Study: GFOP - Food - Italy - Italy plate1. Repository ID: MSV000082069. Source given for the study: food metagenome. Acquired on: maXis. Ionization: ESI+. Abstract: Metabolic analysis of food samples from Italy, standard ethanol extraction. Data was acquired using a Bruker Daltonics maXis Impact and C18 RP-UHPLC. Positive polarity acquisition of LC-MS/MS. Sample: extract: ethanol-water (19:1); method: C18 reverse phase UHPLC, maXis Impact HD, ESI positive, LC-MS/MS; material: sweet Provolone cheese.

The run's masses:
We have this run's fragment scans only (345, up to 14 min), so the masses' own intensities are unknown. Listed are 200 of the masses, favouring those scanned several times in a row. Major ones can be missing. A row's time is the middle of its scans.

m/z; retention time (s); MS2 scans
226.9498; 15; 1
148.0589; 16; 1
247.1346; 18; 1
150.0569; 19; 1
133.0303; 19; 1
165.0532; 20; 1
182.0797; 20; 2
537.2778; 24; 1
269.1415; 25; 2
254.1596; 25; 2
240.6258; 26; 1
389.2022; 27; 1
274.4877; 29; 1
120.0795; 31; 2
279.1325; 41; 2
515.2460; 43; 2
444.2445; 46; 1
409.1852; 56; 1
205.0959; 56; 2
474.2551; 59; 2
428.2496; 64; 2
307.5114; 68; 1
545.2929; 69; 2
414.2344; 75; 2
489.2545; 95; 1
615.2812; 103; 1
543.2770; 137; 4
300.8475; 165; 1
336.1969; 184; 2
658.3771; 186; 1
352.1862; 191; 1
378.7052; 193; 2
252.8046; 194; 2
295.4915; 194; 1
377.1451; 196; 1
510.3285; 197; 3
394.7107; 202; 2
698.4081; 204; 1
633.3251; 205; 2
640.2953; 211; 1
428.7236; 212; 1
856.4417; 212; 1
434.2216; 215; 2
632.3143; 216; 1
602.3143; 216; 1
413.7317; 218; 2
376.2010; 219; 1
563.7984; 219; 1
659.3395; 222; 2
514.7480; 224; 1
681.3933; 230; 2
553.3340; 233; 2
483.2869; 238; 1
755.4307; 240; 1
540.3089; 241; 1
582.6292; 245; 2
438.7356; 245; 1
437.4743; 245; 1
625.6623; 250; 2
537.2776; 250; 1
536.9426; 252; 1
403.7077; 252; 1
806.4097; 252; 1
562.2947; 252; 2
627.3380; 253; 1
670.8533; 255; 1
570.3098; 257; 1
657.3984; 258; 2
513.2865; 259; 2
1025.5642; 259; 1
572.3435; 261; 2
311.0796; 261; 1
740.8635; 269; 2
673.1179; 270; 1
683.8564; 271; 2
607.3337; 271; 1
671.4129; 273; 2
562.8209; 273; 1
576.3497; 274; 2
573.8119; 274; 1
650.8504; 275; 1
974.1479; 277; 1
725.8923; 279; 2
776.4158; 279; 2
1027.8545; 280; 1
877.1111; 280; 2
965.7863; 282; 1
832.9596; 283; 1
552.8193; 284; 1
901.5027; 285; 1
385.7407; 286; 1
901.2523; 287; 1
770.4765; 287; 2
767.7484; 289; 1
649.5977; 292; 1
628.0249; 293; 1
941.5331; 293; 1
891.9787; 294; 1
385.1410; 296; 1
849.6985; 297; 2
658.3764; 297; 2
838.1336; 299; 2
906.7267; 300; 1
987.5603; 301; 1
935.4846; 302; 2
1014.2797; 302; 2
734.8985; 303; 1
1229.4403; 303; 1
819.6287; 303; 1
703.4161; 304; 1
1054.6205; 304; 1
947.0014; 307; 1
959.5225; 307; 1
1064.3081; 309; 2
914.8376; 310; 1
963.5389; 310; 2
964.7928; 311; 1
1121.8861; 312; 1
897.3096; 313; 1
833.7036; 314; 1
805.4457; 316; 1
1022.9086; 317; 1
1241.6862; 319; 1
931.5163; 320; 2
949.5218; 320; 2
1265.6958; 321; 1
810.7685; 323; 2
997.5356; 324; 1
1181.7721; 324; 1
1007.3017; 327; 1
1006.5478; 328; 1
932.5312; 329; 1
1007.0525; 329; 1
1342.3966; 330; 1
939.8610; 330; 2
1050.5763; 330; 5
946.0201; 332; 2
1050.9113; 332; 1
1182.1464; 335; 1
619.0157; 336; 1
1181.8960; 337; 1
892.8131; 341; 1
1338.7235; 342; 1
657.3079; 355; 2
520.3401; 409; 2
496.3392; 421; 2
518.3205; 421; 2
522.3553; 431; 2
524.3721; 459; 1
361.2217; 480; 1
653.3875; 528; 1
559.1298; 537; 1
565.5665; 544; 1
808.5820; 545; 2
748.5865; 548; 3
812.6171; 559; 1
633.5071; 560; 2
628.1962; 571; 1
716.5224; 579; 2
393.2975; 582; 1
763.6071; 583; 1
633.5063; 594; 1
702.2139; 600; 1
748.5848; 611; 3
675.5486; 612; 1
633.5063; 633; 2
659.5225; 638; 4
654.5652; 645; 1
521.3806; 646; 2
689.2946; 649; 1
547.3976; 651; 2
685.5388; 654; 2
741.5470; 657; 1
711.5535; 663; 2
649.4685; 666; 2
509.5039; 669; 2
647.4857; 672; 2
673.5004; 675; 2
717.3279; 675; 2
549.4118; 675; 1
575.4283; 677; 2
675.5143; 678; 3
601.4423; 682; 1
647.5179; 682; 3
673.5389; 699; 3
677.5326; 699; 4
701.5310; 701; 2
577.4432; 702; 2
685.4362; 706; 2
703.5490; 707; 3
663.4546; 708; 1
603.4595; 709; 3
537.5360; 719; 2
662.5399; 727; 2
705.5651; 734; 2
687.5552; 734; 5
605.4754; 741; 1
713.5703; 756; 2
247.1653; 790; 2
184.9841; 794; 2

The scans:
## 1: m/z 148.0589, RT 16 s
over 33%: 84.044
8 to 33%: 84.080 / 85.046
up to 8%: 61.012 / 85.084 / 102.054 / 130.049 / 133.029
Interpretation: Best structure, with high confidence: glutamic acid, NC(CCC(=O)O)C(=O)O (C5H9NO4, [M+H]+). Likely class: Carboxylic acids and derivatives.
Peak assignments: 84.044 C4H6NO+ (CH2O2 + H2O lost) | 102.054 C4H8NO2+ (CH2O2 lost)
Candidates for C5H9NO4 [M+H]+, with the chance of each: glutamic acid, NC(CCC(=O)O)C(=O)O (98%) | something else (2%)

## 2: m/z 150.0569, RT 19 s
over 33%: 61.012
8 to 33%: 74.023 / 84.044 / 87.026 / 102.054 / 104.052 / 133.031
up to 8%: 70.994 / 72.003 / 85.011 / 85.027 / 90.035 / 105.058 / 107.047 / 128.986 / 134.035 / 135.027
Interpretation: [M+H]+ of C5H11NO2S. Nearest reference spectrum Methionine, CSCCC(N)C(=O)O; the fit is partial, so an isomer is as likely. Belongs to Organic acids and derivatives / Carboxylic acids and derivatives.
Peak assignments: 61.012 C2H5S+ (C3H7NO2 lost) | 74.023 C2H4NO2+ (C3H8S lost) | 84.044 C4H6NO+ | 85.027 C4H5O2+ | 87.026 C4H7S+ (CH5NO2 lost) | 102.054 C4H8NO2+ (CH4S lost) | 104.052 C4H10NS+ (CH2O2 lost) | 133.031 C5H9O2S+ (NH3 lost)

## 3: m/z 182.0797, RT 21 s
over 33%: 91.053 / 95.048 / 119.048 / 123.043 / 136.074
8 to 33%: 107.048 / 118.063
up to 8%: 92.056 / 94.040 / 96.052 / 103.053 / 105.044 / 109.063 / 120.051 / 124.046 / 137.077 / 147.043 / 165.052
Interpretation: Putatively Tyrosine (C9H11NO3, [M+H]+): NC(Cc1ccc(O)cc1)C(=O)O. Belongs to Carboxylic acids and derivatives.
Peak assignments: 91.053 C7H7+ benzyl/tropylium | 95.048 C6H7O+ (*c1ccc(O)cc1) | 103.053 C8H7+ (CH5NO3 lost) | 107.048 C7H7O+ hydroxybenzyl | 109.063 C7H9O+ (*Cc1ccc(O)cc1) | 118.063 C8H8N+ (CH2O2 + H2O lost) | 119.048 C8H7O+ (CH5NO2 lost) | 123.043 C7H7O2+ (C2H5NO lost) | 136.074 C8H10NO+ tyrosine immonium | 147.043 C9H7O2+ (H2O + NH3 lost) | 165.052 C9H9O3+ (NH3 lost)

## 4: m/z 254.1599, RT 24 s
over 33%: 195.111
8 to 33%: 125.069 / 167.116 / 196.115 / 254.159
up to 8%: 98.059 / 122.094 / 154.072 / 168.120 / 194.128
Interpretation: [M+H]+ of C11H19N5O2; a weak lead is Verpacamide A, NC(N)=NCCCC1NC(=O)C2CCCN2C1=O or something close to it. Likely class: Carboxylic acids and derivatives.
Peak assignments: 98.059 C5H8NO+ | 125.069 C6H9N2O+ | 167.116 C9H15N2O+ (C2H5N3O lost) | 195.111 C10H15N2O2+ (CH5N3 lost) | 254.159 C11H20N5O2+ precursor

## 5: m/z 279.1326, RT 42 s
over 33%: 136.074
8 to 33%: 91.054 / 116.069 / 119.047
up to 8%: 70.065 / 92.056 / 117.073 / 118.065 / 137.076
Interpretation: Putatively tyrosyl-proline (C14H18N2O4, [M+H]+): NC(Cc1ccc(O)cc1)C(=O)N1CCCC1C(=O)O. Compound class: Organic acids and derivatives / Carboxylic acids and derivatives.
Peak assignments: 70.065 C4H8N+ pyrrolinium (proline/pyrrolidine immonium) | 91.054 C7H7+ benzyl/tropylium | 116.069 C5H10NO2+ (*N1CCCC1C(=O)O) | 118.065 C8H8N+ | 119.047 C8H7O+ | 136.074 C8H10NO+ tyrosine immonium

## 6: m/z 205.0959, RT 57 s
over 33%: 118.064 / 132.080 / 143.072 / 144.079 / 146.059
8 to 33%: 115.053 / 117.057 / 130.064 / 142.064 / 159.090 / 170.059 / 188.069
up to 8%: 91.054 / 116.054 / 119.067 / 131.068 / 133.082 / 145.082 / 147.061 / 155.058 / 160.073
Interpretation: Putatively Tryptophan (C11H12N2O2, [M+H]+): c12ccccc1[nH]cc2CC(N)C(=O)O. Belongs to Indoles and derivatives.
Peak assignments: 91.054 C7H7+ | 115.053 C9H7+ (C2H6N2O2 lost) | 118.064 C8H8N+ (*c1c[nH]c2ccccc12) | 130.064 C9H8N+ indolylmethyl (quinolinium) | 132.080 C9H10N+ (*Cc1c[nH]c2ccccc12) | 142.064 C10H8N+ (CH5NO2 lost) | 144.079 C10H10N+ (CH3NO2 lost) | 146.059 C9H8NO+ (C2H5NO lost) | 159.090 C10H11N2+ tryptophan immonium | 170.059 C11H8NO+ (H2O + NH3 lost) | 188.069 C11H10NO2+ (NH3 lost)

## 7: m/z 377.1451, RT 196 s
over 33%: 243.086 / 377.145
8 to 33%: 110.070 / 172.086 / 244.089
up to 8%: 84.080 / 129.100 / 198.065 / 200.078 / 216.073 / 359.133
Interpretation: C17H20N4O6, [M+H]+: Riboflavin or an isomer (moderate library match). C(C(O)C(O)C(O)CO)n1c2nc(=O)[nH]c(=O)c-2nc2cc(C)c(C)cc21. Compound class: Organoheterocyclic compounds / Pteridines and derivatives.
Peak assignments: 172.086 C10H10N3+ | 198.065 C11H8N3O+ | 200.078 C11H10N3O+ | 359.133 C17H19N4O5+ (H2O lost) | 377.145 C17H21N4O6+ precursor

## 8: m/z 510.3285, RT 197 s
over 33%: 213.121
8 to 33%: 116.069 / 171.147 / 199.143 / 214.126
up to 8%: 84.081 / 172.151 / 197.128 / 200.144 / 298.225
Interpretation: [M+H]+ of C25H43N5O6; probably CC(C)C(N)C(=O)NC(C(=O)NC(C(=O)N1CCCC1C(=O)N1CCCC1C(=O)O)C(C)C)C(C)C or a near isomer. Likely class: Polypeptides.
Peak assignments: 116.069 C5H10NO2+ | 171.147 C9H19N2O+ | 197.128 C10H17N2O2+ | 199.143 C10H19N2O2+ | 213.121 C10H17N2O3+

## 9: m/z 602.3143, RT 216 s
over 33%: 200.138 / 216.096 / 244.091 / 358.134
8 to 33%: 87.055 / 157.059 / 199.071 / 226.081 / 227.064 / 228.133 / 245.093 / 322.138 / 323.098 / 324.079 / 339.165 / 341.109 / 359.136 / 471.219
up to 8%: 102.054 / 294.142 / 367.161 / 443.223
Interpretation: [M+H]+ of C25H43N7O10; a weak lead is CC(C)CC(NC(=O)C(CC(C)C)NC(=O)C(CC(N)=O)NC(=O)C(CCC(=O)O)NC(=O)C(N)CC(N)=O)C(=O)O or something close to it.
Peak assignments: 87.055 C3H7N2O+ | 102.054 C4H8NO2+ | 157.059 C6H9N2O3+ | 200.138 C9H18N3O2+ | 228.133 C10H18N3O3+ | 341.109 C13H17N4O7+ | 358.134 C13H20N5O7+ | 367.161 C16H23N4O6+
Candidates for C25H43N7O10 [M+H]+, with the chance of each: CC(C)CC(NC(=O)C(CC(C)C)NC(=O)C(CC(N)=O)NC(=O)C(CCC(=O)O)NC(=O)C(N)CC(N)=O)C(=O)O (18%) | CCC(C)C(NC(=O)C(CC(N)=O)NC(=O)C(CCC(=O)O)NC(=O)C(N)CC(N)=O)C(=O)NC(CC(C)C)C(=O)O (in silico) (3%) | something else (79%)

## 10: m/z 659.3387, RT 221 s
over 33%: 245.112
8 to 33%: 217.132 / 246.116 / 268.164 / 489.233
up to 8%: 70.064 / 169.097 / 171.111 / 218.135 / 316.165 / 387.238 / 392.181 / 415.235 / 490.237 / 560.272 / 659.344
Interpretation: [M+H]+ of C32H46N6O9; probably CC(NC(=O)C(N)C(C)C)C(=O)N1CCCC1C(=O)NC(Cc1ccccc1)C(=O)N1CCCC1C(=O)NC(CCC(=O)O)C(=O)O or a near isomer. Likely class: Carboxylic acids and derivatives.
Peak assignments: 217.132 C13H17N2O+ | 268.164 C13H22N3O3+

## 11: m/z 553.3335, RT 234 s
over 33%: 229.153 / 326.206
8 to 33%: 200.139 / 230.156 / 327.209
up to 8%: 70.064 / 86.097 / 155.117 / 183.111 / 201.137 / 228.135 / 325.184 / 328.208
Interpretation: [M+H]+ of C26H44N6O7; a weak lead is CCC(C)C(NC(=O)C(N)CC(N)=O)C(=O)N1CCCC1C(=O)N1CCCC1C(=O)NC(CC(C)C)C(=O)O or something close to it. Likely class: Polypeptides.
Peak assignments: 70.064 C4H8N+ | 155.117 C8H15N2O+ | 183.111 C9H15N2O2+ | 228.135 C15H18NO+ | 229.153 C11H21N2O3+ | 325.184 C15H25N4O4+

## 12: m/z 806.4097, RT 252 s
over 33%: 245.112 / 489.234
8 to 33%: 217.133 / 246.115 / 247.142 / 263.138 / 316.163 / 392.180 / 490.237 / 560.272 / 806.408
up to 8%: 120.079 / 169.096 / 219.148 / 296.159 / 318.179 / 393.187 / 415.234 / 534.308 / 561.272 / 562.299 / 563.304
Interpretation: [M+H]+ of C41H55N7O10; a weak lead is CC(NC(=O)C(NC(=O)C(N)Cc1ccccc1)C(C)C)C(=O)N1CCCC1C(=O)NC(Cc1ccccc1)C(=O)N1CCCC1C(=O)NC(CCC(=O)O)C(=O)O or something close to it. Likely class: Carboxylic acids and derivatives.
Peak assignments: 120.079 C8H10N+ | 169.096 C8H13N2O2+ | 217.133 C13H17N2O+ | 219.148 C13H19N2O+ | 247.142 C14H19N2O2+ | 806.408 C41H56N7O10+ precursor

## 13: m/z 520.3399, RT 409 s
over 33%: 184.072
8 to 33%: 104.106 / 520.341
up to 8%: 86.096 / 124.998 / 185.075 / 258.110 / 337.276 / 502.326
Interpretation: [M+H]+ of LPC 18:2, C26H50NO7P (rule-based lipid annotation). The chain is known only by its carbons and double bonds.
Peak assignments: 86.096 C5H12N+ | 104.106 C5H14NO+ | 124.998 C2H6O4P+ | 502.326 C26H49NO6P+ (H2O lost) | 520.341 C26H51NO7P+ precursor

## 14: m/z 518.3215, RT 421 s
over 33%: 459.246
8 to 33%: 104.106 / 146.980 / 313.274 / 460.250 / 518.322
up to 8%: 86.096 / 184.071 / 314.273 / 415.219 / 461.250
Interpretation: C24H50NO7P, [M+Na]+: LPC 16:0 or an isomer (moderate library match). Belongs to lysophosphatidylcholine.
Peak assignments: 86.096 C5H12N+ | 104.106 C5H14NO+ | 146.980 C2H5NaO4P+ | 415.219 C19H37NaO6P+ | 459.246 C21H41NaO7P+ (C3H9N lost) | 518.322 C24H50NNaO7P+ precursor

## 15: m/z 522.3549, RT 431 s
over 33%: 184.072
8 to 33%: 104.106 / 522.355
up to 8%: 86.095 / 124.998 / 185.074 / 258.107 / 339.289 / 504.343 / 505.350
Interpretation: lysophosphatidylcholine; LPC 18:1; C26H52NO7P; [M+H]+. Double-bond position and branching are not determined.
Peak assignments: 86.095 C5H12N+ | 104.106 C5H14NO+ | 124.998 C2H6O4P+ | 184.072 C5H15NO4P+ | 504.343 C26H51NO6P+ (H2O lost) | 522.355 C26H53NO7P+ precursor

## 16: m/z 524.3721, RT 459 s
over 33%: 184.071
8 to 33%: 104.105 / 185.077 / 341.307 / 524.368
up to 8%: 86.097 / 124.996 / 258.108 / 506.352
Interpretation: LPC 18:0, C26H54NO7P, [M+H]+; lysophosphatidylcholine by its class-specific fragments. Branching and the place of the chain on the backbone are not determined.
Peak assignments: 86.097 C5H12N+ | 104.105 C5H14NO+ | 184.071 C5H15NO4P+ | 506.352 C26H53NO6P+ (H2O lost) | 524.368 C26H55NO7P+ precursor

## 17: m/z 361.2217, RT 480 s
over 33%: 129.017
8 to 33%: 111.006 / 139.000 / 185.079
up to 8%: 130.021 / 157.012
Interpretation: [M+H]+ of Tributyl citrate (C18H32O7); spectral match. CCCCOC(=O)CC(O)(CC(=O)OCCCC)C(=O)OCCCC. (Organic acids and derivatives / Carboxylic acids and derivatives).
Peak assignments: 111.006 C5H3O3+ | 129.017 C5H5O4+ | 157.012 C6H5O5+ | 185.079 C9H13O4+

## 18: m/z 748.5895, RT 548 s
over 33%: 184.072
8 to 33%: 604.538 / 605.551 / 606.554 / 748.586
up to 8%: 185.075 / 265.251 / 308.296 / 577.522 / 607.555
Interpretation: Lipid PC 33:0 (C41H82NO8P, [M+H]+); chains and positions are not fixed.
Peak assignments: 577.522 C34H74O4P+ | 604.538 C35H75NO4P+ | 605.551 C36H78O4P+ | 606.554 C35H77NO4P+ | 748.586 C41H83NO8P+ precursor

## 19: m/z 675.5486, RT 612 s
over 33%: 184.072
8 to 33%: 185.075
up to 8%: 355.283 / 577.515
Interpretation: Lipid SM 32:1;O2 (C37H75N2O6P, [M+H]+); chains and positions are not fixed.

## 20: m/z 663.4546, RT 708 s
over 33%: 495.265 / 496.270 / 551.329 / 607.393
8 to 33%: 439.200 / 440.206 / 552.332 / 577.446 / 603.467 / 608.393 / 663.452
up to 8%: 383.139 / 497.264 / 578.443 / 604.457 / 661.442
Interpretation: Putatively Tris(2,4-di-tert-butylphenyl)phosphate (C42H63O4P, [M+H]+): CC(C)(C)c1ccc(OP(=O)(Oc2ccc(C(C)(C)C)cc2C(C)(C)C)Oc2ccc(C(C)(C)C)cc2C(C)(C)C)c(C(C)(C)C)c1. (Organic acids and derivatives / Organic phosphoric acids and derivatives).
Peak assignments: 383.139 C22H24O4P+ | 439.200 C26H32O4P+ | 495.265 C30H40O4P+ | 551.329 C34H48O4P+ | 663.452 C42H64O4P+ precursor

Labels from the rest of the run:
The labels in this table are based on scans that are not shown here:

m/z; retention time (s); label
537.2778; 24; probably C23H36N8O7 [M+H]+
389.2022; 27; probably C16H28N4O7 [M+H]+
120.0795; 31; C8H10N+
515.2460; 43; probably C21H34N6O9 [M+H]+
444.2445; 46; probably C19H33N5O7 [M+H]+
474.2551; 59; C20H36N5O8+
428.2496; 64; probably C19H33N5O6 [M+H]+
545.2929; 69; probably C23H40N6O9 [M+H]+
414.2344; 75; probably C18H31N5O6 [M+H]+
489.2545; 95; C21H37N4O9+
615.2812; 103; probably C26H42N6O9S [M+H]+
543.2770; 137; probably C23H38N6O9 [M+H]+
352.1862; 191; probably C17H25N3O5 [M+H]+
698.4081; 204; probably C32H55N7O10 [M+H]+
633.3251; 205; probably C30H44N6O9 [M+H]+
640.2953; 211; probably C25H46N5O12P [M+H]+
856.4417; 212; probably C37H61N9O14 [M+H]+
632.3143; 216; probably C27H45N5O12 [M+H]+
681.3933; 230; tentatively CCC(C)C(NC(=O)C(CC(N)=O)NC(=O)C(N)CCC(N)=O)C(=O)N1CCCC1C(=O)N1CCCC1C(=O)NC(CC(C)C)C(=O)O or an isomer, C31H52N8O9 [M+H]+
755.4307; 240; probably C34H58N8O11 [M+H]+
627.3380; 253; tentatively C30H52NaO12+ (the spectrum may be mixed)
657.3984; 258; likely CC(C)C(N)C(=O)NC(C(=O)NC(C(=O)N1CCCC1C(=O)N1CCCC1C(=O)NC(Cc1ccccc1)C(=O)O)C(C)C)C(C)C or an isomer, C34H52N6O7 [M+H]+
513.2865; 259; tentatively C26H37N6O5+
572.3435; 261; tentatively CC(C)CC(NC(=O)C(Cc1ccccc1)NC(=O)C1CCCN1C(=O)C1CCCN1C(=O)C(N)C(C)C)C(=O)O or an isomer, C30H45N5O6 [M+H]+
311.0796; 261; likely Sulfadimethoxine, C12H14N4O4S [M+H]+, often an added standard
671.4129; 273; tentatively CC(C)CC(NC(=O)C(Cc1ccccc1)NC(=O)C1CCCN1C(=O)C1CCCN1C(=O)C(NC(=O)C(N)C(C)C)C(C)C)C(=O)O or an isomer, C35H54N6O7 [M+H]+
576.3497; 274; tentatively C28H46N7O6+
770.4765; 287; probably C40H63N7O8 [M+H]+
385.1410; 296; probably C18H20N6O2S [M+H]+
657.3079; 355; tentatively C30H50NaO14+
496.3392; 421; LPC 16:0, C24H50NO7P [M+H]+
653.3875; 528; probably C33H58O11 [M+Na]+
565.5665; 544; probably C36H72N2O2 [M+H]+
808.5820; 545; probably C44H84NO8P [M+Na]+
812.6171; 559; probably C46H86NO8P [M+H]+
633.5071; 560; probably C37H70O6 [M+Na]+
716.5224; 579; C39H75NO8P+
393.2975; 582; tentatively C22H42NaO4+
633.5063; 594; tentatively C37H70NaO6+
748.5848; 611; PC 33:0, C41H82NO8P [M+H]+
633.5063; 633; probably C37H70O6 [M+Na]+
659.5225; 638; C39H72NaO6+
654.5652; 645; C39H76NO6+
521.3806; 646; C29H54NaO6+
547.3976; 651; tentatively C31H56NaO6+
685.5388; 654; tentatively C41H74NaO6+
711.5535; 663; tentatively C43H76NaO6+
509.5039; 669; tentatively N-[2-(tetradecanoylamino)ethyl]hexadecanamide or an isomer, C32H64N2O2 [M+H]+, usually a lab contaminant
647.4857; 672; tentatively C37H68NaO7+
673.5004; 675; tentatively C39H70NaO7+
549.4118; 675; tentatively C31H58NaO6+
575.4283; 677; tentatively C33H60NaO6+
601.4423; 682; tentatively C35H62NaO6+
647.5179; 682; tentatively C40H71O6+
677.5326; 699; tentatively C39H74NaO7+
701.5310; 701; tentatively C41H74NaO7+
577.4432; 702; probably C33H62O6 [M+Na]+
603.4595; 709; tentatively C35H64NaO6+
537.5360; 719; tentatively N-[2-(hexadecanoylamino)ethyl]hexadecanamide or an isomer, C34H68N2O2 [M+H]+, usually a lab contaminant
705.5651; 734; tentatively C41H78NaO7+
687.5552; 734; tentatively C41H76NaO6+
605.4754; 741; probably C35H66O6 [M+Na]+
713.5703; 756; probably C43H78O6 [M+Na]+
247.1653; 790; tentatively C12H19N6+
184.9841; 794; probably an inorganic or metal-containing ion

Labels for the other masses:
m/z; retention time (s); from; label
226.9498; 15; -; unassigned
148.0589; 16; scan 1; glutamic acid, C5H9NO4 [M+H]+
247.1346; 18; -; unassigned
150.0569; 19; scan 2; tentatively Methionine or an isomer, C5H11NO2S [M+H]+
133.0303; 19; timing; probably [M+H-NH3]+ of the molecule that gives 150.0569 (tentatively Methionine or an isomer)
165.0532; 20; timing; probably [M+H-NH3]+ of the molecule that gives 182.0797 (putatively Tyrosine)
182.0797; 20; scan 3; putatively Tyrosine, C9H11NO3 [M+H]+
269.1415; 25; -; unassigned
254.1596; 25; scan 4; tentatively Verpacamide A or an isomer, C11H19N5O2 [M+H]+
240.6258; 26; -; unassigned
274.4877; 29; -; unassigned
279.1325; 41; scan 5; putatively tyrosyl-proline, C14H18N2O4 [M+H]+
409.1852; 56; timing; probably [2M+H]+ of the molecule that gives 205.0959 (putatively Tryptophan)
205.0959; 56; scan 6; putatively Tryptophan, C11H12N2O2 [M+H]+
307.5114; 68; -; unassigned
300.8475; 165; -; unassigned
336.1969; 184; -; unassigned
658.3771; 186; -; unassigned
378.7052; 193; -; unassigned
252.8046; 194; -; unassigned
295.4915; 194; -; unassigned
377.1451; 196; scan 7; tentatively Riboflavin or an isomer, C17H20N4O6 [M+H]+
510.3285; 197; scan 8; likely CC(C)C(N)C(=O)NC(C(=O)NC(C(=O)N1CCCC1C(=O)N1CCCC1C(=O)O)C(C)C)C(C)C or an isomer, C25H43N5O6 [M+H]+
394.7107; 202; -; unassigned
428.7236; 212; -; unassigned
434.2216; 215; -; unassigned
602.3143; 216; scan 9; tentatively CC(C)CC(NC(=O)C(CC(C)C)NC(=O)C(CC(N)=O)NC(=O)C(CCC(=O)O)NC(=O)C(N)CC(N)=O)C(=O)O or an isomer, C25H43N7O10 [M+H]+
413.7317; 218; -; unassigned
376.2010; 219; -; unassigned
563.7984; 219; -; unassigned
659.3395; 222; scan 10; likely CC(NC(=O)C(N)C(C)C)C(=O)N1CCCC1C(=O)NC(Cc1ccccc1)C(=O)N1CCCC1C(=O)NC(CCC(=O)O)C(=O)O or an isomer, C32H46N6O9 [M+H]+
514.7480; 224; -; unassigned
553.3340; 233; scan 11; tentatively CCC(C)C(NC(=O)C(N)CC(N)=O)C(=O)N1CCCC1C(=O)N1CCCC1C(=O)NC(CC(C)C)C(=O)O or an isomer, C26H44N6O7 [M+H]+
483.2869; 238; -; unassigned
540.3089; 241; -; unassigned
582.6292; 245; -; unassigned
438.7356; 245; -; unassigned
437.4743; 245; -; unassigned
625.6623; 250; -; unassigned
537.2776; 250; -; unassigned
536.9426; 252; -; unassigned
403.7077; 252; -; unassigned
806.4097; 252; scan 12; tentatively CC(NC(=O)C(NC(=O)C(N)Cc1ccccc1)C(C)C)C(=O)N1CCCC1C(=O)NC(Cc1ccccc1)C(=O)N1CCCC1C(=O)NC(CCC(=O)O)C(=O)O or an isomer, C41H55N7O10 [M+H]+
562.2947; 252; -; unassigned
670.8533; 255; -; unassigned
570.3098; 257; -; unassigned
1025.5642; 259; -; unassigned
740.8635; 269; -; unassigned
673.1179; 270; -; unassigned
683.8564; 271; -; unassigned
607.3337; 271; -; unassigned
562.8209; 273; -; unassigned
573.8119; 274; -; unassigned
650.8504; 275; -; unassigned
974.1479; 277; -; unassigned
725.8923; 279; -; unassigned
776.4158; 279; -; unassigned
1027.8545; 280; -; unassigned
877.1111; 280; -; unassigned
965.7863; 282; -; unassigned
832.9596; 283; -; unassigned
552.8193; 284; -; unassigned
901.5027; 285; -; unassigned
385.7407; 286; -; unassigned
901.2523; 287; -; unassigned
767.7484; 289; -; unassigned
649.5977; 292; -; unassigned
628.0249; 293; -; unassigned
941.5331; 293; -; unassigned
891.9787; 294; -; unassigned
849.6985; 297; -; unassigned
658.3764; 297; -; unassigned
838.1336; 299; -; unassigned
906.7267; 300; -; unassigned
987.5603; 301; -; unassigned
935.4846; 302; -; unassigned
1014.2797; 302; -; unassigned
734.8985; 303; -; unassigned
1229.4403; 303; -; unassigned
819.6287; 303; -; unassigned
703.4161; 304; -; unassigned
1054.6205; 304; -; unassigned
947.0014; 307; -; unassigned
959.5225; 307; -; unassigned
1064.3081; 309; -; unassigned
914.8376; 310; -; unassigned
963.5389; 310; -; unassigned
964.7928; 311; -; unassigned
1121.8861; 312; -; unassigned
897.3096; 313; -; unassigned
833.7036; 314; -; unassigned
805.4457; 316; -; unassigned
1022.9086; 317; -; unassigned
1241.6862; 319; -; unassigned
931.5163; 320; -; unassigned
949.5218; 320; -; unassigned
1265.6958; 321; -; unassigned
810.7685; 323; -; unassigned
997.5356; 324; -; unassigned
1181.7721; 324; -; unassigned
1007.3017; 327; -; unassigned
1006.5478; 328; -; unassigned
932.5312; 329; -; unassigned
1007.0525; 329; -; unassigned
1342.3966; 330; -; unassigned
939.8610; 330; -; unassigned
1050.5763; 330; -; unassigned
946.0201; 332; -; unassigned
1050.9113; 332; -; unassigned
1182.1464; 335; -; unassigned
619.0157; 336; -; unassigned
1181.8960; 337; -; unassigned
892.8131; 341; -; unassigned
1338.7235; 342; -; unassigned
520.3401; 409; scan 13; LPC 18:2, C26H50NO7P [M+H]+
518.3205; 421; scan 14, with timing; probably [M+Na]+ of the molecule that gives 496.3392 (LPC 16:0)
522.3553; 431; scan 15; LPC 18:1, C26H52NO7P [M+H]+
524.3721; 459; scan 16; LPC 18:0, C26H54NO7P [M+H]+
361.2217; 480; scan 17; putatively Tributyl citrate, C18H32O7 [M+H]+, usually a lab contaminant
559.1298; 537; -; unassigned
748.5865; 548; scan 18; PC 33:0, C41H82NO8P [M+H]+
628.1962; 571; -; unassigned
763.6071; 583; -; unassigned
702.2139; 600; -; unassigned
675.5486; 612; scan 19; SM 32:1;O2, C37H75N2O6P [M+H]+
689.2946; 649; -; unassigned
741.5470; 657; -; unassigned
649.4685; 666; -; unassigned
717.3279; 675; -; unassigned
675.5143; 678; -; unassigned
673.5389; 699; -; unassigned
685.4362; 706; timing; probably [M+Na]+ of the molecule that gives 663.4546 (putatively Tris(2,4-di-tert-butylphenyl)phosphate), usually a lab contaminant
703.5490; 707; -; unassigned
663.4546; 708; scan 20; putatively Tris(2,4-di-tert-butylphenyl)phosphate, C42H63O4P [M+H]+, usually a lab contaminant
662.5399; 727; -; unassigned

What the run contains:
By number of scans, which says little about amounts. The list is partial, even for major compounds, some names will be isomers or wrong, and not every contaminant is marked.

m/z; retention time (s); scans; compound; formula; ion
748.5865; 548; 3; PC 33:0; C41H82NO8P; [M+H]+
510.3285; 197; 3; likely CC(C)C(N)C(=O)NC(C(=O)NC(C(=O)N1CCCC1C(=O)N1CCCC1C(=O)O)C(C)C)C(C)C or an isomer; C25H43N5O6; [M+H]+
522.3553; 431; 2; LPC 18:1; C26H52NO7P; [M+H]+
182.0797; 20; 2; putatively Tyrosine; C9H11NO3; [M+H]+
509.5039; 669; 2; tentatively N-[2-(tetradecanoylamino)ethyl]hexadecanamide or an isomer, usually a lab contaminant; C32H64N2O2; [M+H]+
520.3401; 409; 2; LPC 18:2; C26H50NO7P; [M+H]+
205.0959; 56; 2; putatively Tryptophan; C11H12N2O2; [M+H]+
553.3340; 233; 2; tentatively CCC(C)C(NC(=O)C(N)CC(N)=O)C(=O)N1CCCC1C(=O)N1CCCC1C(=O)NC(CC(C)C)C(=O)O or an isomer; C26H44N6O7; [M+H]+
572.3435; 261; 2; tentatively CC(C)CC(NC(=O)C(Cc1ccccc1)NC(=O)C1CCCN1C(=O)C1CCCN1C(=O)C(N)C(C)C)C(=O)O or an isomer; C30H45N5O6; [M+H]+
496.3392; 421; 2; LPC 16:0; C24H50NO7P; [M+H]+
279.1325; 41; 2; putatively tyrosyl-proline; C14H18N2O4; [M+H]+
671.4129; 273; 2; tentatively CC(C)CC(NC(=O)C(Cc1ccccc1)NC(=O)C1CCCN1C(=O)C1CCCN1C(=O)C(NC(=O)C(N)C(C)C)C(C)C)C(=O)O or an isomer; C35H54N6O7; [M+H]+
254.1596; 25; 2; tentatively Verpacamide A or an isomer; C11H19N5O2; [M+H]+
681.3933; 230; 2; tentatively CCC(C)C(NC(=O)C(CC(N)=O)NC(=O)C(N)CCC(N)=O)C(=O)N1CCCC1C(=O)N1CCCC1C(=O)NC(CC(C)C)C(=O)O or an isomer; C31H52N8O9; [M+H]+
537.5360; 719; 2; tentatively N-[2-(hexadecanoylamino)ethyl]hexadecanamide or an isomer, usually a lab contaminant; C34H68N2O2; [M+H]+
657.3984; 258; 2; likely CC(C)C(N)C(=O)NC(C(=O)NC(C(=O)N1CCCC1C(=O)N1CCCC1C(=O)NC(Cc1ccccc1)C(=O)O)C(C)C)C(C)C or an isomer; C34H52N6O7; [M+H]+
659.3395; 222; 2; likely CC(NC(=O)C(N)C(C)C)C(=O)N1CCCC1C(=O)NC(Cc1ccccc1)C(=O)N1CCCC1C(=O)NC(CCC(=O)O)C(=O)O or an isomer; C32H46N6O9; [M+H]+
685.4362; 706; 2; putatively Tris(2,4-di-tert-butylphenyl)phosphate, usually a lab contaminant; C42H63O4P; probably [M+Na]+
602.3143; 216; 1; tentatively CC(C)CC(NC(=O)C(CC(C)C)NC(=O)C(CC(N)=O)NC(=O)C(CCC(=O)O)NC(=O)C(N)CC(N)=O)C(=O)O or an isomer; C25H43N7O10; [M+H]+
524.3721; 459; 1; LPC 18:0; C26H54NO7P; [M+H]+
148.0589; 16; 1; glutamic acid; C5H9NO4; [M+H]+
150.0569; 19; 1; tentatively Methionine or an isomer; C5H11NO2S; [M+H]+
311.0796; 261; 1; likely Sulfadimethoxine, often an added standard; C12H14N4O4S; [M+H]+
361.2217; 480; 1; putatively Tributyl citrate, usually a lab contaminant; C18H32O7; [M+H]+
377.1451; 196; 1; tentatively Riboflavin or an isomer; C17H20N4O6; [M+H]+
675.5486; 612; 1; SM 32:1;O2; C37H75N2O6P; [M+H]+
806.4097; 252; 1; tentatively CC(NC(=O)C(NC(=O)C(N)Cc1ccccc1)C(C)C)C(=O)N1CCCC1C(=O)NC(Cc1ccccc1)C(=O)N1CCCC1C(=O)NC(CCC(=O)O)C(=O)O or an isomer; C41H55N7O10; [M+H]+